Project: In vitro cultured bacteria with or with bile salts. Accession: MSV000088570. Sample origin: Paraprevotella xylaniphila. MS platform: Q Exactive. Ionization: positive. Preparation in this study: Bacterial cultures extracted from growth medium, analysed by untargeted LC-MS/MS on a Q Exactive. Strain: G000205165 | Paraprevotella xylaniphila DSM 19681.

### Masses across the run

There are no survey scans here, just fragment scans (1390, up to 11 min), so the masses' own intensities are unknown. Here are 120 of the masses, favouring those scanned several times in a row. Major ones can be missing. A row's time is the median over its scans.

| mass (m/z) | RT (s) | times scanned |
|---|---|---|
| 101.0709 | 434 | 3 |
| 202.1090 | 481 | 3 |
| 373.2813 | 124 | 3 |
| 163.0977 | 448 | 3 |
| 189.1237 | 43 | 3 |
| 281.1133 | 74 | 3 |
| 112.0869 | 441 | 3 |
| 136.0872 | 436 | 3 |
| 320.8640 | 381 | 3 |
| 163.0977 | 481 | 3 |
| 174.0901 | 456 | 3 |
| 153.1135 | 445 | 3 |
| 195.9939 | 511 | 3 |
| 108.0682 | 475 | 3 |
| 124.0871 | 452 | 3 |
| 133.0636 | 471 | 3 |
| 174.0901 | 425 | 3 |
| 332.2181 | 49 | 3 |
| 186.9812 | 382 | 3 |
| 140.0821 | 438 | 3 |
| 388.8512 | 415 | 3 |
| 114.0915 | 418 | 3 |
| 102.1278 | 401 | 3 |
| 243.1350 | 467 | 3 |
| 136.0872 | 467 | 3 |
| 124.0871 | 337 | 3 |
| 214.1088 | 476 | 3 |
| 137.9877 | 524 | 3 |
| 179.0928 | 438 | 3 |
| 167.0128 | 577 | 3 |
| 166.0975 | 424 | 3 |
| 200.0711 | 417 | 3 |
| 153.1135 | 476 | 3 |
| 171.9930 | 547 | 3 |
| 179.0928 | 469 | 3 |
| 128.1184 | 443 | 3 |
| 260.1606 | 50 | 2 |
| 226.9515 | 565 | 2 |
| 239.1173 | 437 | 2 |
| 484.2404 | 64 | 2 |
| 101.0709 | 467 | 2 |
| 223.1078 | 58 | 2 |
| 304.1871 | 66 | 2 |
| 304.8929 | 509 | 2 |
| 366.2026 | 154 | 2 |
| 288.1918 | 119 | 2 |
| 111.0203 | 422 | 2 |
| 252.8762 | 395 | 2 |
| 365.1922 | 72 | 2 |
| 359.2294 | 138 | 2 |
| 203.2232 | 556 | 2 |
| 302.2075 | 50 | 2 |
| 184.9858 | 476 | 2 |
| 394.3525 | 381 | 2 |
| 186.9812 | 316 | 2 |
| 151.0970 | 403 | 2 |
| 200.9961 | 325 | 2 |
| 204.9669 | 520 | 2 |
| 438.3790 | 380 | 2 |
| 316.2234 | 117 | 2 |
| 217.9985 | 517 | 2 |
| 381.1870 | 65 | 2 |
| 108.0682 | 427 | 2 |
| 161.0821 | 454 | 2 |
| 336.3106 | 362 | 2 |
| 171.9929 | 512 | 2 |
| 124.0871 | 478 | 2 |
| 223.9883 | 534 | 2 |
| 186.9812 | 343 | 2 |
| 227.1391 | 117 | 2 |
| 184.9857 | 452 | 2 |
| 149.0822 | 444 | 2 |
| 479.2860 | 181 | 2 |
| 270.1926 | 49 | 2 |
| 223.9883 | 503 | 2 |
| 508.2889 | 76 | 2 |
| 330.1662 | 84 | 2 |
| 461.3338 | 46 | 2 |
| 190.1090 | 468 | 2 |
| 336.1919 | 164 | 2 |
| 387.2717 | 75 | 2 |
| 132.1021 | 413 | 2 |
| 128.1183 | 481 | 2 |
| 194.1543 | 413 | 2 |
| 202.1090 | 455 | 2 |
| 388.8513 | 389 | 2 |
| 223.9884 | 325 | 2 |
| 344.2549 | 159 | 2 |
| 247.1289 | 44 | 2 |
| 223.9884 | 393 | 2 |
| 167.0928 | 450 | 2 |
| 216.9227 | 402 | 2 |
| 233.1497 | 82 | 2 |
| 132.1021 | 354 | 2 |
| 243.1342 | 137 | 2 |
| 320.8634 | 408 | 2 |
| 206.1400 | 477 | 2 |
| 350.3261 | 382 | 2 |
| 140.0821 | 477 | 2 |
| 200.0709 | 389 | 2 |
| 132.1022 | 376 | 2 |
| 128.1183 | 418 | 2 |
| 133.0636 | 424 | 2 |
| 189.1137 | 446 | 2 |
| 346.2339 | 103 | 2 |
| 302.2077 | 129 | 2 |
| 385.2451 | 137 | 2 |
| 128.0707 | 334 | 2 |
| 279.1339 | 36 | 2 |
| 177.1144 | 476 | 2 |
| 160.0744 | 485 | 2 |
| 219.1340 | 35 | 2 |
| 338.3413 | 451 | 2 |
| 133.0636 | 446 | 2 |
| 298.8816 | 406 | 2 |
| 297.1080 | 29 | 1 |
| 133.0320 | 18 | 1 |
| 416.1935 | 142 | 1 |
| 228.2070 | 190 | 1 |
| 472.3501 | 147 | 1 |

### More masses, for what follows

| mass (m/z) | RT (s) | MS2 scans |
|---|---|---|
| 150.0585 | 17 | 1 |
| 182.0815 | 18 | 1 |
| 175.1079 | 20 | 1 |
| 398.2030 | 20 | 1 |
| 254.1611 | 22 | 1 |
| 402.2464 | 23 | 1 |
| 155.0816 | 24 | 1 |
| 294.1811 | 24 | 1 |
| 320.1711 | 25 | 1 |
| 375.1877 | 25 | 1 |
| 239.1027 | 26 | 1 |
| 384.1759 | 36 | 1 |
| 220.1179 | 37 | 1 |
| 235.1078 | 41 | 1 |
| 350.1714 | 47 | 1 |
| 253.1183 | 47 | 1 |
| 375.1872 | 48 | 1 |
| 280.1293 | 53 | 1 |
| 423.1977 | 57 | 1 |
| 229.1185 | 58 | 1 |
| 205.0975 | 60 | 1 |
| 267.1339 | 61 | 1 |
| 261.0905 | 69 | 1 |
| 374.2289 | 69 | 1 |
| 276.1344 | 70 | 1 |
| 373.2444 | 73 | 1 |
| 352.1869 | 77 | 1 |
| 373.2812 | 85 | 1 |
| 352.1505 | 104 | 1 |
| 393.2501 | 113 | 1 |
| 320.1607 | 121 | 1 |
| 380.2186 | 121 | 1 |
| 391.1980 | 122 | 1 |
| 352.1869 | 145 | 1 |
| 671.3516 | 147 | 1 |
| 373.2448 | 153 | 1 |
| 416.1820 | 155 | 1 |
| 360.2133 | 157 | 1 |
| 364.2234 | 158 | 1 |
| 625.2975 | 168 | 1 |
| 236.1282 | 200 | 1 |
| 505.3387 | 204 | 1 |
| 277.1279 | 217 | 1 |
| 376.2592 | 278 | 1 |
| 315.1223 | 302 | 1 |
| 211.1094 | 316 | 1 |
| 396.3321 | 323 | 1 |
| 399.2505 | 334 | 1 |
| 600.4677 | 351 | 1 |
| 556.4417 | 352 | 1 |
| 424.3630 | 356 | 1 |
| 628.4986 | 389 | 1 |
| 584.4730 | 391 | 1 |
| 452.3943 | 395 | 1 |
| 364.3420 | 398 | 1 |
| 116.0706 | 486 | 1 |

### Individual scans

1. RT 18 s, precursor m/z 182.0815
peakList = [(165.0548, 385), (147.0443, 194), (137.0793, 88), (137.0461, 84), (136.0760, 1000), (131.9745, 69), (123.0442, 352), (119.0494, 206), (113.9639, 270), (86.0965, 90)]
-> C9H11NO3, [M+H]+: Tyrosine or an isomer (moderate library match). NC(Cc1ccc(O)cc1)C(=O)O.
Peaks: 119.0494 C8H7O+ (CH5NO2 lost); 123.0442 C7H7O2+ (C2H5NO lost); 136.0760 C8H10NO+ (CH2O2 lost); 147.0443 C9H7O2+ (H2O + NH3 lost); 165.0548 C9H9O3+ (NH3 lost)

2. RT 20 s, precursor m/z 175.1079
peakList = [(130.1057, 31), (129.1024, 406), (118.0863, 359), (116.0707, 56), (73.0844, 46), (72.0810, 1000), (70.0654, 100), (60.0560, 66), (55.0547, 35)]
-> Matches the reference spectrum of Gly-Val. Formula C7H14N2O3, ion [M+H]+, structure CC(C)C(NC(=O)CN)C(=O)O.
Peaks: 55.0547 C4H7+; 70.0654 C4H8N+; 72.0810 C4H10N+ valine immonium; 116.0707 C5H10NO2+ (C2H5NO lost); 118.0863 C5H12NO2+ (C2H3NO lost); 129.1024 C6H13N2O+ (CH2O2 lost)

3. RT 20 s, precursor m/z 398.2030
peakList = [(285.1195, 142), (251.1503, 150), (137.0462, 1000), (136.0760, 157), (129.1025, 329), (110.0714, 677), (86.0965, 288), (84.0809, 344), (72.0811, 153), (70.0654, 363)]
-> Tentatively CC(C)CC(NC(=O)C(N)Cc1cnc[nH]1)C(=O)NC(CCC(=O)O)C(=O)O or a related isomer (C17H27N5O6, [M+H]+). Class: Polypeptides.
Peaks: 70.0654 C4H8N+; 72.0811 C4H10N+; 84.0809 C5H10N+; 86.0965 C5H12N+; 110.0714 C5H8N3+; 129.1025 C6H13N2O+; 136.0760 C8H10NO+; 137.0462 C5H5N4O+; 251.1503 C12H19N4O2+; 285.1195 C11H17N4O5+

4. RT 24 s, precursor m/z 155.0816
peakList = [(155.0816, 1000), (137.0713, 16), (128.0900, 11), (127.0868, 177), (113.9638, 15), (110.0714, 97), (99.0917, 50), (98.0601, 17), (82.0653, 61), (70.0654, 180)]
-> [M+H]+ of C7H10N2O2; probably Cyclo-prolylglycine, O=C1NCC(=O)N2CCCC12 or a near isomer. Class: Carboxylic acids and derivatives.
Peaks: 70.0654 C4H8N+ (C3H3NO2 lost); 82.0653 C5H8N+ (C2H3NO2 lost); 98.0601 C5H8NO+ (C2H3NO lost); 99.0917 C5H11N2+ (C2O2 lost); 127.0868 C6H11N2O+ (CO lost); 137.0713 C7H9N2O+ (H2O lost); 155.0816 C7H11N2O2+ (precursor)

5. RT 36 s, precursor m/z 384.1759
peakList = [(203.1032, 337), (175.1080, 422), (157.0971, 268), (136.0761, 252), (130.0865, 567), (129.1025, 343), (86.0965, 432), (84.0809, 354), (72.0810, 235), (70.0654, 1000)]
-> [M+H]+ of C17H25N3O7; probably Thr-Thr-Tyr, CC(O)C(N)C(=O)NC(C(=O)NC(Cc1ccc(O)cc1)C(=O)O)C(C)O or a near isomer.
Peaks: 70.0654 C4H8N+; 72.0810 C4H10N+; 84.0809 C5H10N+; 86.0965 C5H12N+; 129.1025 C6H13N2O+; 130.0865 C6H12NO2+; 136.0761 C8H10NO+; 157.0971 C7H13N2O2+; 175.1080 C7H15N2O3+; 203.1032 C8H15N2O4+

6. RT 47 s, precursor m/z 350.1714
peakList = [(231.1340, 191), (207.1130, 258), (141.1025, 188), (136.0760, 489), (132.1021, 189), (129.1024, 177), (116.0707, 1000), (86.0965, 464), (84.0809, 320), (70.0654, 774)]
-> Tentatively Ala-Tyr-Pro, CC(N)C(=O)NC(Cc1ccc(O)cc1)C(=O)N1CCCC1C(=O)O or a related isomer (C17H23N3O5, [M+H]+).
Ranked candidates for C17H23N3O5 [M+H]+: Ala-Tyr-Pro, CC(N)C(=O)NC(Cc1ccc(O)cc1)C(=O)N1CCCC1C(=O)O: 11%; Tyr-Ala-Pro, CC(NC(=O)C(N)Cc1ccc(O)cc1)C(=O)N1CCCC1C(=O)O: 9%; none of these: 80%
Peaks: 70.0654 C4H8N+; 84.0809 C5H10N+; 86.0965 C5H12N+; 116.0707 C5H10NO2+; 129.1024 C6H13N2O+; 132.1021 C6H14NO2+; 136.0760 C8H10NO+; 141.1025 C7H13N2O+; 207.1130 C11H15N2O2+; 231.1340 C10H19N2O4+

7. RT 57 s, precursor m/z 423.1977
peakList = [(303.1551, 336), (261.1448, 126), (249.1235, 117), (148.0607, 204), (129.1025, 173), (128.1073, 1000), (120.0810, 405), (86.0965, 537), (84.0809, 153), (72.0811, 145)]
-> Tentatively N-Fructosyl isoleucylglutamate, CCC(C)C(NCC1(O)OCC(O)C(O)C1O)C(=O)NC(CCC(=O)O)C(=O)O or a related isomer (C17H30N2O10, [M+H]+).
Ranked candidates for C17H30N2O10 [M+H]+: N-Fructosyl isoleucylglutamate, CCC(C)C(NCC1(O)OCC(O)C(O)C1O)C(=O)NC(CCC(=O)O)C(=O)O: 17%; none of these: 83%
Peaks: 72.0811 C4H10N+; 84.0809 C5H10N+; 86.0965 C5H12N+; 120.0810 C8H10N+; 128.1073 C7H14NO+; 129.1025 C6H13N2O+; 148.0607 C5H10NO4+; 261.1448 C11H21N2O5+; 303.1551 C13H23N2O6+

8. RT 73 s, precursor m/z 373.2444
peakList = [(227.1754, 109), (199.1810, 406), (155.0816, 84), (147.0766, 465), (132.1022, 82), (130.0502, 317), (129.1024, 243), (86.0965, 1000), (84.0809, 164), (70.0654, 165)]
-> Tentatively Ile-Ile-Gln, CCC(C)C(N)C(=O)NC(C(=O)NC(CCC(N)=O)C(=O)O)C(C)CC or a related isomer (C17H32N4O5, [M+H]+). Class: Polypeptides.
Ranked candidates for C17H32N4O5 [M+H]+: Ile-Ile-Gln, CCC(C)C(N)C(=O)NC(C(=O)NC(CCC(N)=O)C(=O)O)C(C)CC: 12%; Ile-Leu-Gln, CCC(C)C(N)C(=O)NC(CC(C)C)C(=O)NC(CCC(N)=O)C(=O)O: 4%; Leu-Leu-Gln, CC(C)CC(N)C(=O)NC(CC(C)C)C(=O)NC(CCC(N)=O)C(=O)O: 3%; none of these: 81%
Peaks: 70.0654 C4H8N+; 84.0809 C5H10N+; 86.0965 C5H12N+; 129.1024 C6H13N2O+; 130.0502 C5H8NO3+; 132.1022 C6H14NO2+; 147.0766 C5H11N2O3+; 155.0816 C7H11N2O2+; 199.1810 C11H23N2O+; 227.1754 C12H23N2O2+

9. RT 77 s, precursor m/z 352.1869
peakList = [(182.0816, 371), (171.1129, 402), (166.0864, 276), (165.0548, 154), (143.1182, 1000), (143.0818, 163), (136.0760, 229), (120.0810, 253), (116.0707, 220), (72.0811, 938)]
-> Tentatively Ala-Val-Tyr, CC(N)C(=O)NC(C(=O)NC(Cc1ccc(O)cc1)C(=O)O)C(C)C or a related isomer (C17H25N3O5, [M+H]+). Class: Polypeptides.
Peaks: 72.0811 C4H10N+; 116.0707 C5H10NO2+; 120.0810 C8H10N+; 136.0760 C8H10NO+; 143.0818 C6H11N2O2+; 143.1182 C7H15N2O+; 165.0548 C9H9O3+; 166.0864 C9H12NO2+; 171.1129 C8H15N2O2+; 182.0816 C9H12NO3+

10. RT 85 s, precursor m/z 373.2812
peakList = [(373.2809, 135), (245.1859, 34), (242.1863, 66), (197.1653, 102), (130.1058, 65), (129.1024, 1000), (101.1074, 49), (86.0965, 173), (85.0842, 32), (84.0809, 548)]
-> Tentatively Leu-Lys-Leu, CC(C)CC(N)C(=O)NC(CCCCN)C(=O)NC(CC(C)C)C(=O)O or a related isomer (C18H36N4O4, [M+H]+). Class: Polypeptides.
Peaks: 84.0809 C5H10N+; 86.0965 C5H12N+; 101.1074 C5H13N2+; 129.1024 C6H13N2O+; 197.1653 C11H21N2O+; 242.1863 C12H24N3O2+; 373.2809 C18H37N4O4+ (precursor)

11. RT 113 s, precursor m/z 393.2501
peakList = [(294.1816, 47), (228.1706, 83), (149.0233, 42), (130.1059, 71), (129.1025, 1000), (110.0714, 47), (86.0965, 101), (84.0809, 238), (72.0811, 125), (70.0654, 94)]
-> Tentatively Val-Lys-Phe, CC(C)C(N)C(=O)NC(CCCCN)C(=O)NC(Cc1ccccc1)C(=O)O or a related isomer (C20H32N4O4, [M+H]+).
Peaks: 70.0654 C4H8N+; 72.0811 C4H10N+; 84.0809 C5H10N+; 86.0965 C5H12N+; 110.0714 C5H8N3+; 129.1025 C6H13N2O+; 149.0233 C8H5O3+; 228.1706 C11H22N3O2+; 294.1816 C15H24N3O3+ (C5H9NO lost)

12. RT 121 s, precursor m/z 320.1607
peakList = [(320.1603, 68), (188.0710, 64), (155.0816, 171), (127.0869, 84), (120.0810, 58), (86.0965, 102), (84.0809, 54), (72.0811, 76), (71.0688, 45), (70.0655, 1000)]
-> Tentatively Pro-Gly-Phe, O=C(CNC(=O)C1CCCN1)NC(Cc1ccccc1)C(=O)O or a related isomer (C16H21N3O4, [M+H]+).
Peaks: 70.0655 C4H8N+; 72.0811 C4H10N+; 84.0809 C5H10N+; 86.0965 C5H12N+; 120.0810 C8H10N+; 127.0869 C6H11N2O+; 155.0816 C7H11N2O2+; 188.0710 C11H10NO2+; 320.1603 C16H22N3O4+ (precursor)

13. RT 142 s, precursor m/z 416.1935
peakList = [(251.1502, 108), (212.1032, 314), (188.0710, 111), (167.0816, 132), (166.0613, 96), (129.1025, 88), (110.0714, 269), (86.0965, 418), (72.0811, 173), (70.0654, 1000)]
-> Tentatively NC(=O)CC(NC(=O)C1CCCN1)C(=O)NC(Cc1c[nH]c2ccccc12)C(=O)O or a related isomer (C20H25N5O5, [M+H]+).
Peaks: 70.0654 C4H8N+; 72.0811 C4H10N+; 86.0965 C5H12N+; 110.0714 C5H8N3+; 129.1025 C6H13N2O+; 166.0613 C7H8N3O2+; 167.0816 C8H11N2O2+; 188.0710 C11H10NO2+; 212.1032 C9H14N3O3+; 251.1502 C12H19N4O2+

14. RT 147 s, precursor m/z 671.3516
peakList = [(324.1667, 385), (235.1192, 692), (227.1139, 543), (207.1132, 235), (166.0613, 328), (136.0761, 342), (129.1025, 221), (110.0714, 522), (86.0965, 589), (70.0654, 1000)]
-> Tentatively Tyr-Ala-Leu-Pro-His-Ala, CC(C)CC(NC(=O)C(C)NC(=O)C(N)Cc1ccc(O)cc1)C(=O)N1CCCC1C(=O)NC(Cc1cnc[nH]1)C(=O)NC(C)C(=O)O or a related isomer (C32H46N8O8, [M+H]+).
Ranked candidates for C32H46N8O8 [M+H]+: Tyr-Ala-Leu-Pro-His-Ala, CC(C)CC(NC(=O)C(C)NC(=O)C(N)Cc1ccc(O)cc1)C(=O)N1CCCC1C(=O)NC(Cc1cnc[nH]1)C(=O)NC(C)C(=O)O: 24%; none of these: 76%
Peaks: 70.0654 C4H8N+; 86.0965 C5H12N+; 110.0714 C5H8N3+; 129.1025 C6H13N2O+; 136.0761 C8H10NO+; 166.0613 C7H8N3O2+; 207.1132 C11H15N2O2+; 227.1139 C9H15N4O3+; 235.1192 C11H15N4O2+

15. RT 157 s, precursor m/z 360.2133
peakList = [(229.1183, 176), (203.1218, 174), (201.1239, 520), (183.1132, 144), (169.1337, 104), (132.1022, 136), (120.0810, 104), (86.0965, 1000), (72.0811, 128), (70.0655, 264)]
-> Tentatively Leu-Asp-Ile, CCC(C)C(NC(=O)C(CC(=O)O)NC(=O)C(N)CC(C)C)C(=O)O or a related isomer (C16H29N3O6, [M+H]+).
Peaks: 70.0655 C4H8N+; 72.0811 C4H10N+; 86.0965 C5H12N+; 120.0810 C8H10N+; 132.1022 C6H14NO2+; 169.1337 C9H17N2O+; 183.1132 C9H15N2O2+; 201.1239 C9H17N2O3+; 229.1183 C10H17N2O4+

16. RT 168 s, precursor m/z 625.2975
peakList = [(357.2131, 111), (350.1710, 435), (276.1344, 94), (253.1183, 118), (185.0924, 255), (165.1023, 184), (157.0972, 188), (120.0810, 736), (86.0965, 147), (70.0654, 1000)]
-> Tentatively NC(=O)CCC(NC(=O)C(N)Cc1ccccc1)C(=O)N1CCCC1C(=O)NC(CO)C(=O)NC(Cc1ccccc1)C(=O)O or a related isomer (C31H40N6O8, [M+H]+). Class: Carboxylic acids and derivatives.
Peaks: 70.0654 C4H8N+; 86.0965 C5H12N+; 120.0810 C8H10N+; 157.0972 C7H13N2O2+; 165.1023 C9H13N2O+; 185.0924 C8H13N2O3+; 253.1183 C12H17N2O4+; 276.1344 C14H18N3O3+; 350.1710 C17H24N3O5+; 357.2131 C16H29N4O5+

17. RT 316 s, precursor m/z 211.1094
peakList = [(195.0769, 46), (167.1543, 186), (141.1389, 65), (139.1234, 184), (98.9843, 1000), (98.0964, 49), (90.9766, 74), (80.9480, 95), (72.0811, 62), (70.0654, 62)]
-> Tentatively Di-n-butyl phosphate, CCCCOP(=O)(O)OCCCC or a related isomer (C8H19O4P, [M+H]+).
Ranked candidates for C8H19O4P [M+H]+: Di-n-butyl phosphate, CCCCOP(=O)(O)OCCCC: 41%; 2-Ethylhexyl dihydrogen phosphate, CCCCC(CC)COP(=O)(O)O: 8%; Octyl dihydrogen phosphate, CCCCCCCCOP(=O)(O)O: 6%; none of these: 45%
Peaks: 98.9843 H4O4P+

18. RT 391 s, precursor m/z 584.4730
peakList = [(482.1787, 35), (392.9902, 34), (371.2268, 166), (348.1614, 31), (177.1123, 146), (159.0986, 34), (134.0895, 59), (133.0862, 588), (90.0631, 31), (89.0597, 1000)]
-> Tentatively CCCCCCCCCCCCCCOCCOCCOCCOCCOCCOCCOCCOCCO or a related isomer (C30H62O9, [M+NH4]+).
Peaks: 89.0597 C4H9O2+; 133.0862 C6H13O3+; 177.1123 C8H17O4+; 371.2268 C16H35O9+

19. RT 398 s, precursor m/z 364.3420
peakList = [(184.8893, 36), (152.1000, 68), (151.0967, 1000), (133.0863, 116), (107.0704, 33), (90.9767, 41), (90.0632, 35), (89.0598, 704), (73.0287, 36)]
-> Tentatively 2-[2-(2-tetradecoxyethoxy)ethoxy]ethanol, CCCCCCCCCCCCCCOCCOCCOCCO or a related isomer (C20H42O4, [M+NH4]+). Class: Organooxygen compounds.
Peaks: 151.0967 C6H15O4+

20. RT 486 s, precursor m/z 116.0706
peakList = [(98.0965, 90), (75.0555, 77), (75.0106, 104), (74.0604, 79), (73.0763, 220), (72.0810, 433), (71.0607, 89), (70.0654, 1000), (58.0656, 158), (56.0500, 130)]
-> Likely Proline, O=C(O)C1CCCN1 (C5H9NO2, [M+H]+).
Ranked candidates for C5H9NO2 [M+H]+: Proline, O=C(O)C1CCCN1: 70%; 2-(prop-1-enylamino)acetic acid, CC=CNCC(=O)O: 5%; none of these: 25%
Peaks: 56.0500 C3H6N+ (C2H4O2 lost); 58.0656 C3H8N+ (C2H2O2 lost); 70.0654 C4H8N+ pyrrolinium (proline/pyrrolidine immonium); 72.0810 C4H10N+ (CO2 lost); 74.0604 C3H8NO+ (C2H2O lost)

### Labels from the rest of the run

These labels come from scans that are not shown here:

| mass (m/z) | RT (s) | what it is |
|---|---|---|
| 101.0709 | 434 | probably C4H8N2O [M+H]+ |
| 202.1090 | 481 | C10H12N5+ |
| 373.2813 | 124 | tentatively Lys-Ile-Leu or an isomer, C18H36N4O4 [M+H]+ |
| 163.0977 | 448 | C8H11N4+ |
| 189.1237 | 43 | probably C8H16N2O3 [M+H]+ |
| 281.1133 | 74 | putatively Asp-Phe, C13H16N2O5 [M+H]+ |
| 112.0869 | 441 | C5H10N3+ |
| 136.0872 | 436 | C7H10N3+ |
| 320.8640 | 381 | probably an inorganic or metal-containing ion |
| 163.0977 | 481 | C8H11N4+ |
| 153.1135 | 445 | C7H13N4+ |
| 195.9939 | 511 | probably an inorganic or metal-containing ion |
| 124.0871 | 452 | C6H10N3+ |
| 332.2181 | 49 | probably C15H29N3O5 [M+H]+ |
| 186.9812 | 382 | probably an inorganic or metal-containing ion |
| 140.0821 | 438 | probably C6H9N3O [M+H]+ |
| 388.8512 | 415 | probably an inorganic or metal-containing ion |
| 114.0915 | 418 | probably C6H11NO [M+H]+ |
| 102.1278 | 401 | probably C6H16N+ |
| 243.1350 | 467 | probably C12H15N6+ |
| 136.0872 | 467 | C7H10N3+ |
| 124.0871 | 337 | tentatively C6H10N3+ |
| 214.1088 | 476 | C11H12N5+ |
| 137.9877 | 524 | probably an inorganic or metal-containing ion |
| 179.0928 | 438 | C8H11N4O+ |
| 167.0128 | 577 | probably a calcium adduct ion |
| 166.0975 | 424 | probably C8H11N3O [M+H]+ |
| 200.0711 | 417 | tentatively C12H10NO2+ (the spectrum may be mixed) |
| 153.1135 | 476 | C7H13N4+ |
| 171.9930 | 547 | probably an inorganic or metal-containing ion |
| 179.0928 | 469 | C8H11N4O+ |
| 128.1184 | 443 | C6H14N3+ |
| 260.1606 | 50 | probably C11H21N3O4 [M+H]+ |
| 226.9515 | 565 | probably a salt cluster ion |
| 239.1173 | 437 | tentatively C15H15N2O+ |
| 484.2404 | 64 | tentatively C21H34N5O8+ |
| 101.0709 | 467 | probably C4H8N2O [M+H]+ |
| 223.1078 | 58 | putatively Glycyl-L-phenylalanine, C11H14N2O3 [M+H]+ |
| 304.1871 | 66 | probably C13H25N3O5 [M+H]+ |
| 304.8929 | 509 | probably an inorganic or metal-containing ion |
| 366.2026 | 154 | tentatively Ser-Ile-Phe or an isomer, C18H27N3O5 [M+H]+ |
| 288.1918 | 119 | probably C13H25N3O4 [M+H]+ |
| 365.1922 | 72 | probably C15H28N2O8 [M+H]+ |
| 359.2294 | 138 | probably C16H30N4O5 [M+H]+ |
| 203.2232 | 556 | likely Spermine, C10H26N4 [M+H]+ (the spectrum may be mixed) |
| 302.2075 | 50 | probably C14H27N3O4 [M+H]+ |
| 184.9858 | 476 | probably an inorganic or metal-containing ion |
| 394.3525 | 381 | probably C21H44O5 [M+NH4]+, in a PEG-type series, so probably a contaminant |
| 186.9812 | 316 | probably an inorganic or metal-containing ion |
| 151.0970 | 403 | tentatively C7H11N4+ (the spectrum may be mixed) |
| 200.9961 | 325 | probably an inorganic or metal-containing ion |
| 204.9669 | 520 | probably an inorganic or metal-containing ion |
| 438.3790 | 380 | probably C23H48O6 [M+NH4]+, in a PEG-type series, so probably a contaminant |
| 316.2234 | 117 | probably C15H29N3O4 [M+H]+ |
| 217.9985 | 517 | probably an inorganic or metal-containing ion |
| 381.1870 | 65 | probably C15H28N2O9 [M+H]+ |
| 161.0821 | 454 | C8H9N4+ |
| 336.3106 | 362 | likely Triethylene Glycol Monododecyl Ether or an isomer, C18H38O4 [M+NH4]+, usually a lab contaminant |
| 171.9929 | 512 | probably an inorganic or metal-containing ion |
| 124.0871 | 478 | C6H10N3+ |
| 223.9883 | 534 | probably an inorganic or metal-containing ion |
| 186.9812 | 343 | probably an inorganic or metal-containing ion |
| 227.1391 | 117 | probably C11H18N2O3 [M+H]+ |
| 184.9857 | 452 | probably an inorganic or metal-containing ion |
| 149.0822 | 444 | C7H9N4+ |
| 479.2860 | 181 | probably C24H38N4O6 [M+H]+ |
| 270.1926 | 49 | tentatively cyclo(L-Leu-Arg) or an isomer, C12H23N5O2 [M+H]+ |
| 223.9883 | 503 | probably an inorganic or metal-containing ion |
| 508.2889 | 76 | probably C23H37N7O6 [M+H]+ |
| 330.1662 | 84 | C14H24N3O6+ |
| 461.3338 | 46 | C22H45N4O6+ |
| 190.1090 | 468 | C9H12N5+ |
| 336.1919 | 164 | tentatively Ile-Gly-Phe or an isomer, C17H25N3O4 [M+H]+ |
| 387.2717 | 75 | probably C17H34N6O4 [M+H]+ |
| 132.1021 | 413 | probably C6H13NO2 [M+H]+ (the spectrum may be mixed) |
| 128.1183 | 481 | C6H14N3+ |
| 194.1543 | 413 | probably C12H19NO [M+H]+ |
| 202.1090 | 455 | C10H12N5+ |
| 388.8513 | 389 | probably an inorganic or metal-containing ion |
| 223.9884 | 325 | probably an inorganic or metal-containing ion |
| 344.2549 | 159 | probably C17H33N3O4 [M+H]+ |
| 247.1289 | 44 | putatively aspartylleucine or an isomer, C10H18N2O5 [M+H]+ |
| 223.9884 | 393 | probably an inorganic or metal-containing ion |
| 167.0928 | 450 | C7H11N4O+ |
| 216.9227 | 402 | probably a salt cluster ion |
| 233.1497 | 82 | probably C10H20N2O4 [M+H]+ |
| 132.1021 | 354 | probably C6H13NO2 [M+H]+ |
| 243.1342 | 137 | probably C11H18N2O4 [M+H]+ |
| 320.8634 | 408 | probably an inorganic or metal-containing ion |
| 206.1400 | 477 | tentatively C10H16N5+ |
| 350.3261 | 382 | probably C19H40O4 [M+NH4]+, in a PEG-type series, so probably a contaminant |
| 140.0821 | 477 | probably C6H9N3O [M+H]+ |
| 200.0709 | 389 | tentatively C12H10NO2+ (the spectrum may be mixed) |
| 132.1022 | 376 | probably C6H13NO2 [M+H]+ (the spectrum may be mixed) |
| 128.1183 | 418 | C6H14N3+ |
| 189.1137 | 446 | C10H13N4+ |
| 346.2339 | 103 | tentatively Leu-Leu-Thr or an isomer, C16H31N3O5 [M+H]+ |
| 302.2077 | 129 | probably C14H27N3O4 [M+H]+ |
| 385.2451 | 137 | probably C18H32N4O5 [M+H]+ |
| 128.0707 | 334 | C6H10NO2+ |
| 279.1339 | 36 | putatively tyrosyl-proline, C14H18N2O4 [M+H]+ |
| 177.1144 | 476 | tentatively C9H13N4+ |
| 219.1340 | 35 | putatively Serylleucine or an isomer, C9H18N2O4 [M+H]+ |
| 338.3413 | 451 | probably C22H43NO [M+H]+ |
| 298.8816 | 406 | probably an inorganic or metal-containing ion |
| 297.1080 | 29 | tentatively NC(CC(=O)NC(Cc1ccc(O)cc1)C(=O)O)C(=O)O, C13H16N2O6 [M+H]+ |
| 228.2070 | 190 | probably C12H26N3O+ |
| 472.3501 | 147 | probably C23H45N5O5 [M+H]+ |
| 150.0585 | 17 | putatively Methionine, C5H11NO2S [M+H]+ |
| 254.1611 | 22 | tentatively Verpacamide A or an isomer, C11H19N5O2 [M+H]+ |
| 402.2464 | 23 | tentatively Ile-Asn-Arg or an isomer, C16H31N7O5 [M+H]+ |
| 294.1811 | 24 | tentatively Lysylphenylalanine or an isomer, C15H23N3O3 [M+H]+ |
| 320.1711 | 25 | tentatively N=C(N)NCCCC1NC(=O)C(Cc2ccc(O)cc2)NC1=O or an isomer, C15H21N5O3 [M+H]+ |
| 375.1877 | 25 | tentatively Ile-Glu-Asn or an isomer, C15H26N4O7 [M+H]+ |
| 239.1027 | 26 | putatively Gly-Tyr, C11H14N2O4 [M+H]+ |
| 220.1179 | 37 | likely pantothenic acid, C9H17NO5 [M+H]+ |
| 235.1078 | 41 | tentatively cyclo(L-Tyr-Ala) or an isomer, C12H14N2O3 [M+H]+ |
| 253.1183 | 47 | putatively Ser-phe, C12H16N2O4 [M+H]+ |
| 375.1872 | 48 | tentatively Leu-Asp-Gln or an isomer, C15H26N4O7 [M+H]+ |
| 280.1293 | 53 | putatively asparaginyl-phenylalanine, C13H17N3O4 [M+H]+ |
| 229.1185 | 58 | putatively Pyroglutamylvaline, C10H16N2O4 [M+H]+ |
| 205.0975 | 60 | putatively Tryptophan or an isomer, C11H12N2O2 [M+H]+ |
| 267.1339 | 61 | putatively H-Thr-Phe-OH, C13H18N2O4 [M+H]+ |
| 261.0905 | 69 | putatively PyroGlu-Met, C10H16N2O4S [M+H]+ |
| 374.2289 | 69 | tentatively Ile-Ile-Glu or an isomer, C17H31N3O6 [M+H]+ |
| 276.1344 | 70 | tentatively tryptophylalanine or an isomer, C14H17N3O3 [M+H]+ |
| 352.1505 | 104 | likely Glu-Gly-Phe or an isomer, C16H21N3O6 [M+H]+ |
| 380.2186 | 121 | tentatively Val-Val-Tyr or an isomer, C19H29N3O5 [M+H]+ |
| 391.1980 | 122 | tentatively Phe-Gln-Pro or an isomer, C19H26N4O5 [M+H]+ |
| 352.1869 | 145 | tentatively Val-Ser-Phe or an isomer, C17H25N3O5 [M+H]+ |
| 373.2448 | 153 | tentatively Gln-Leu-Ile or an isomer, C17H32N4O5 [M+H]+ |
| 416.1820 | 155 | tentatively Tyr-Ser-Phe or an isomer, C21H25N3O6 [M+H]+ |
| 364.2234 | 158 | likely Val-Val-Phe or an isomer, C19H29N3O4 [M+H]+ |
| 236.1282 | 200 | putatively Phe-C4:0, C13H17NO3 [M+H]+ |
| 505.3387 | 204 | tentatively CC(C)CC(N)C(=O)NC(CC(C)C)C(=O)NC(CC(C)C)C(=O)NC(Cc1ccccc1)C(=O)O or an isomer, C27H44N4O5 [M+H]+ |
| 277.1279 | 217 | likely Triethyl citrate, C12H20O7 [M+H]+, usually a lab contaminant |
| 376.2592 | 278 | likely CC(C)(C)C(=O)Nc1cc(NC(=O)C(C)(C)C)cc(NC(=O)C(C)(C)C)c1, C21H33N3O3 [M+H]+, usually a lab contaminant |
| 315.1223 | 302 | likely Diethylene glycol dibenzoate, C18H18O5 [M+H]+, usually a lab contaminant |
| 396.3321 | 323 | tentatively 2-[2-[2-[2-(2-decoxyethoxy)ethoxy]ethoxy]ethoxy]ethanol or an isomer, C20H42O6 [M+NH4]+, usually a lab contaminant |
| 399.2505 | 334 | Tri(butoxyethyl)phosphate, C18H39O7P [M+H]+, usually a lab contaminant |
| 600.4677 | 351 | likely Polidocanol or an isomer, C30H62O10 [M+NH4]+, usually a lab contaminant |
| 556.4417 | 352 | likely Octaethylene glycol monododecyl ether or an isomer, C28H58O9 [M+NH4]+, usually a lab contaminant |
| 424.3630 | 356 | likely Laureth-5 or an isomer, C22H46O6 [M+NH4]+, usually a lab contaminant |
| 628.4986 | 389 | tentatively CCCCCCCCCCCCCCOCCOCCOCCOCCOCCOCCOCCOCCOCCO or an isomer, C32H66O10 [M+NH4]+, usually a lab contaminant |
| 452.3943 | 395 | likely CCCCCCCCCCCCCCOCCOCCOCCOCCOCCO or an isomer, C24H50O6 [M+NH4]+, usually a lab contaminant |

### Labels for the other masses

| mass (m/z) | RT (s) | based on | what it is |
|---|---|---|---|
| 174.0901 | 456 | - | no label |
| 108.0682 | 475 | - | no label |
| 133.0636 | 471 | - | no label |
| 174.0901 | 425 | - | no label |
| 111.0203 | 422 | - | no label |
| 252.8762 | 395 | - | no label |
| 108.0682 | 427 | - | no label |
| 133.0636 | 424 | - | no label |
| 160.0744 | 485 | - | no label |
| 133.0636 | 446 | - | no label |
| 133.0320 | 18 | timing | probably [M+H-NH3]+ of the molecule that gives 150.0585 (putatively Methionine) |
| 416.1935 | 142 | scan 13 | tentatively NC(=O)CC(NC(=O)C1CCCN1)C(=O)NC(Cc1c[nH]c2ccccc12)C(=O)O or an isomer, C20H25N5O5 [M+H]+ |
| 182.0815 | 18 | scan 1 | tentatively Tyrosine or an isomer, C9H11NO3 [M+H]+ |
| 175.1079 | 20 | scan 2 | putatively Gly-Val, C7H14N2O3 [M+H]+ |
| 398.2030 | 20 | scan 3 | tentatively CC(C)CC(NC(=O)C(N)Cc1cnc[nH]1)C(=O)NC(CCC(=O)O)C(=O)O or an isomer, C17H27N5O6 [M+H]+ |
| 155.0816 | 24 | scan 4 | likely Cyclo-prolylglycine or an isomer, C7H10N2O2 [M+H]+ |
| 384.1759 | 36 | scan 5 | likely Thr-Thr-Tyr or an isomer, C17H25N3O7 [M+H]+ |
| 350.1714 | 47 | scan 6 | tentatively Ala-Tyr-Pro or an isomer, C17H23N3O5 [M+H]+ |
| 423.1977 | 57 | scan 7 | tentatively N-Fructosyl isoleucylglutamate or an isomer, C17H30N2O10 [M+H]+ |
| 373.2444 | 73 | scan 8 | tentatively Ile-Ile-Gln or an isomer, C17H32N4O5 [M+H]+ |
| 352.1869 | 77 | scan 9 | tentatively Ala-Val-Tyr or an isomer, C17H25N3O5 [M+H]+ |
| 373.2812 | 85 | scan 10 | tentatively Leu-Lys-Leu or an isomer, C18H36N4O4 [M+H]+ |
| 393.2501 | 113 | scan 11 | tentatively Val-Lys-Phe or an isomer, C20H32N4O4 [M+H]+ |
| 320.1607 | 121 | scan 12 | tentatively Pro-Gly-Phe or an isomer, C16H21N3O4 [M+H]+ |
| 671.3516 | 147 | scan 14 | tentatively Tyr-Ala-Leu-Pro-His-Ala or an isomer, C32H46N8O8 [M+H]+ |
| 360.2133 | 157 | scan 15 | tentatively Leu-Asp-Ile or an isomer, C16H29N3O6 [M+H]+ |
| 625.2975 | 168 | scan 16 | tentatively NC(=O)CCC(NC(=O)C(N)Cc1ccccc1)C(=O)N1CCCC1C(=O)NC(CO)C(=O)NC(Cc1ccccc1)C(=O)O or an isomer, C31H40N6O8 [M+H]+ |
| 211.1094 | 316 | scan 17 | tentatively Di-n-butyl phosphate or an isomer, C8H19O4P [M+H]+, usually a lab contaminant |
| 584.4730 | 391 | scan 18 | tentatively CCCCCCCCCCCCCCOCCOCCOCCOCCOCCOCCOCCOCCO or an isomer, C30H62O9 [M+NH4]+, usually a lab contaminant |
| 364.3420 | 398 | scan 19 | tentatively 2-[2-(2-tetradecoxyethoxy)ethoxy]ethanol or an isomer, C20H42O4 [M+NH4]+, usually a lab contaminant |
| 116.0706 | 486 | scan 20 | likely Proline, C5H9NO2 [M+H]+ |

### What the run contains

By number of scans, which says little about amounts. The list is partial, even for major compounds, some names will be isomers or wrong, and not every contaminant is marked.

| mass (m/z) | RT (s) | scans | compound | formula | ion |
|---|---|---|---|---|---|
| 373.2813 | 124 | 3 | tentatively Lys-Ile-Leu or an isomer | C18H36N4O4 | [M+H]+ |
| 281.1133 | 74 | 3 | putatively Asp-Phe | C13H16N2O5 | [M+H]+ |
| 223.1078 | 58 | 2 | putatively Glycyl-L-phenylalanine | C11H14N2O3 | [M+H]+ |
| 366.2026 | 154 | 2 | tentatively Ser-Ile-Phe or an isomer | C18H27N3O5 | [M+H]+ |
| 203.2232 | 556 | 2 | likely Spermine (the spectrum may be mixed) | C10H26N4 | [M+H]+ |
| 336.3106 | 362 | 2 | likely Triethylene Glycol Monododecyl Ether or an isomer, usually a lab contaminant | C18H38O4 | [M+NH4]+ |
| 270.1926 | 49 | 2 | tentatively cyclo(L-Leu-Arg) or an isomer | C12H23N5O2 | [M+H]+ |
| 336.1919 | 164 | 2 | tentatively Ile-Gly-Phe or an isomer | C17H25N3O4 | [M+H]+ |
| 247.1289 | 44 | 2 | putatively aspartylleucine or an isomer | C10H18N2O5 | [M+H]+ |
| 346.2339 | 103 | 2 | tentatively Leu-Leu-Thr or an isomer | C16H31N3O5 | [M+H]+ |
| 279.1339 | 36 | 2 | putatively tyrosyl-proline | C14H18N2O4 | [M+H]+ |
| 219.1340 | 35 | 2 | putatively Serylleucine or an isomer | C9H18N2O4 | [M+H]+ |
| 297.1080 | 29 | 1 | tentatively NC(CC(=O)NC(Cc1ccc(O)cc1)C(=O)O)C(=O)O | C13H16N2O6 | [M+H]+ |
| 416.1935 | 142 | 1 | tentatively NC(=O)CC(NC(=O)C1CCCN1)C(=O)NC(Cc1c[nH]c2ccccc12)C(=O)O or an isomer | C20H25N5O5 | [M+H]+ |
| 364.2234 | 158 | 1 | likely Val-Val-Phe or an isomer | C19H29N3O4 | [M+H]+ |
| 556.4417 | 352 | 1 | likely Octaethylene glycol monododecyl ether or an isomer, usually a lab contaminant | C28H58O9 | [M+NH4]+ |
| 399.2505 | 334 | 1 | Tri(butoxyethyl)phosphate, usually a lab contaminant | C18H39O7P | [M+H]+ |
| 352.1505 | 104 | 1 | likely Glu-Gly-Phe or an isomer | C16H21N3O6 | [M+H]+ |
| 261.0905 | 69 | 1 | putatively PyroGlu-Met | C10H16N2O4S | [M+H]+ |
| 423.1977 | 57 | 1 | tentatively N-Fructosyl isoleucylglutamate or an isomer | C17H30N2O10 | [M+H]+ |
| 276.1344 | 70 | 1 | tentatively tryptophylalanine or an isomer | C14H17N3O3 | [M+H]+ |
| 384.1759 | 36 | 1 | likely Thr-Thr-Tyr or an isomer | C17H25N3O7 | [M+H]+ |
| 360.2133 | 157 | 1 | tentatively Leu-Asp-Ile or an isomer | C16H29N3O6 | [M+H]+ |
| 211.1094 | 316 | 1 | tentatively Di-n-butyl phosphate or an isomer, usually a lab contaminant | C8H19O4P | [M+H]+ |
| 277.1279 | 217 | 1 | likely Triethyl citrate, usually a lab contaminant | C12H20O7 | [M+H]+ |
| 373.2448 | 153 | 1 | tentatively Gln-Leu-Ile or an isomer | C17H32N4O5 | [M+H]+ |
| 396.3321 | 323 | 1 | tentatively 2-[2-[2-[2-(2-decoxyethoxy)ethoxy]ethoxy]ethoxy]ethanol or an isomer, usually a lab contaminant | C20H42O6 | [M+NH4]+ |
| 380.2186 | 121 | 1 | tentatively Val-Val-Tyr or an isomer | C19H29N3O5 | [M+H]+ |
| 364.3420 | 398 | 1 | tentatively 2-[2-(2-tetradecoxyethoxy)ethoxy]ethanol or an isomer, usually a lab contaminant | C20H42O4 | [M+NH4]+ |
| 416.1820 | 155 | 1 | tentatively Tyr-Ser-Phe or an isomer | C21H25N3O6 | [M+H]+ |
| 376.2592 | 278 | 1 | likely CC(C)(C)C(=O)Nc1cc(NC(=O)C(C)(C)C)cc(NC(=O)C(C)(C)C)c1, usually a lab contaminant | C21H33N3O3 | [M+H]+ |
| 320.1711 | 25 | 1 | tentatively N=C(N)NCCCC1NC(=O)C(Cc2ccc(O)cc2)NC1=O or an isomer | C15H21N5O3 | [M+H]+ |
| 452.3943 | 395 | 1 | likely CCCCCCCCCCCCCCOCCOCCOCCOCCOCCO or an isomer, usually a lab contaminant | C24H50O6 | [M+NH4]+ |
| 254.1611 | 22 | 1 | tentatively Verpacamide A or an isomer | C11H19N5O2 | [M+H]+ |
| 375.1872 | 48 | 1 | tentatively Leu-Asp-Gln or an isomer | C15H26N4O7 | [M+H]+ |
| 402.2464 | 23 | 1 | tentatively Ile-Asn-Arg or an isomer | C16H31N7O5 | [M+H]+ |
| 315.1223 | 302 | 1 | likely Diethylene glycol dibenzoate, usually a lab contaminant | C18H18O5 | [M+H]+ |
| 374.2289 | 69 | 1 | tentatively Ile-Ile-Glu or an isomer | C17H31N3O6 | [M+H]+ |
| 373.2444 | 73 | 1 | tentatively Ile-Ile-Gln or an isomer | C17H32N4O5 | [M+H]+ |
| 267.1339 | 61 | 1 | putatively H-Thr-Phe-OH | C13H18N2O4 | [M+H]+ |
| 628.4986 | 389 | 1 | tentatively CCCCCCCCCCCCCCOCCOCCOCCOCCOCCOCCOCCOCCOCCO or an isomer, usually a lab contaminant | C32H66O10 | [M+NH4]+ |
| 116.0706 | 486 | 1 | likely Proline | C5H9NO2 | [M+H]+ |
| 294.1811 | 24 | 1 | tentatively Lysylphenylalanine or an isomer | C15H23N3O3 | [M+H]+ |
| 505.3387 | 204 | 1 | tentatively CC(C)CC(N)C(=O)NC(CC(C)C)C(=O)NC(CC(C)C)C(=O)NC(Cc1ccccc1)C(=O)O or an isomer | C27H44N4O5 | [M+H]+ |
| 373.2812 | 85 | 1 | tentatively Leu-Lys-Leu or an isomer | C18H36N4O4 | [M+H]+ |
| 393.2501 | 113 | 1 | tentatively Val-Lys-Phe or an isomer | C20H32N4O4 | [M+H]+ |
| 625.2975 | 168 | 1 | tentatively NC(=O)CCC(NC(=O)C(N)Cc1ccccc1)C(=O)N1CCCC1C(=O)NC(CO)C(=O)NC(Cc1ccccc1)C(=O)O or an isomer | C31H40N6O8 | [M+H]+ |
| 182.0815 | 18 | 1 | tentatively Tyrosine or an isomer | C9H11NO3 | [M+H]+ |
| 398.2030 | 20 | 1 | tentatively CC(C)CC(NC(=O)C(N)Cc1cnc[nH]1)C(=O)NC(CCC(=O)O)C(=O)O or an isomer | C17H27N5O6 | [M+H]+ |
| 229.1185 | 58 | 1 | putatively Pyroglutamylvaline | C10H16N2O4 | [M+H]+ |
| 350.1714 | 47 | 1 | tentatively Ala-Tyr-Pro or an isomer | C17H23N3O5 | [M+H]+ |
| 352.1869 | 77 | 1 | tentatively Ala-Val-Tyr or an isomer | C17H25N3O5 | [M+H]+ |
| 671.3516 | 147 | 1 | tentatively Tyr-Ala-Leu-Pro-His-Ala or an isomer | C32H46N8O8 | [M+H]+ |
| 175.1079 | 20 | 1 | putatively Gly-Val | C7H14N2O3 | [M+H]+ |
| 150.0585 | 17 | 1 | putatively Methionine | C5H11NO2S | [M+H]+ |
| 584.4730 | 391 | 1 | tentatively CCCCCCCCCCCCCCOCCOCCOCCOCCOCCOCCOCCOCCO or an isomer, usually a lab contaminant | C30H62O9 | [M+NH4]+ |
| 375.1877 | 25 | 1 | tentatively Ile-Glu-Asn or an isomer | C15H26N4O7 | [M+H]+ |
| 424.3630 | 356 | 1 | likely Laureth-5 or an isomer, usually a lab contaminant | C22H46O6 | [M+NH4]+ |
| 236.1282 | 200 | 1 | putatively Phe-C4:0 | C13H17NO3 | [M+H]+ |
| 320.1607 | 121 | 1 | tentatively Pro-Gly-Phe or an isomer | C16H21N3O4 | [M+H]+ |
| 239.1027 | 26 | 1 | putatively Gly-Tyr | C11H14N2O4 | [M+H]+ |
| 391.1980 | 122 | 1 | tentatively Phe-Gln-Pro or an isomer | C19H26N4O5 | [M+H]+ |
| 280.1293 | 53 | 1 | putatively asparaginyl-phenylalanine | C13H17N3O4 | [M+H]+ |
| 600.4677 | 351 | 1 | likely Polidocanol or an isomer, usually a lab contaminant | C30H62O10 | [M+NH4]+ |
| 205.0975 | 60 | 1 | putatively Tryptophan or an isomer | C11H12N2O2 | [M+H]+ |
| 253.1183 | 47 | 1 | putatively Ser-phe | C12H16N2O4 | [M+H]+ |
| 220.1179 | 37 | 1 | likely pantothenic acid | C9H17NO5 | [M+H]+ |
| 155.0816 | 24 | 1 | likely Cyclo-prolylglycine or an isomer | C7H10N2O2 | [M+H]+ |
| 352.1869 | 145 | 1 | tentatively Val-Ser-Phe or an isomer | C17H25N3O5 | [M+H]+ |
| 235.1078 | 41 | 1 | tentatively cyclo(L-Tyr-Ala) or an isomer | C12H14N2O3 | [M+H]+ |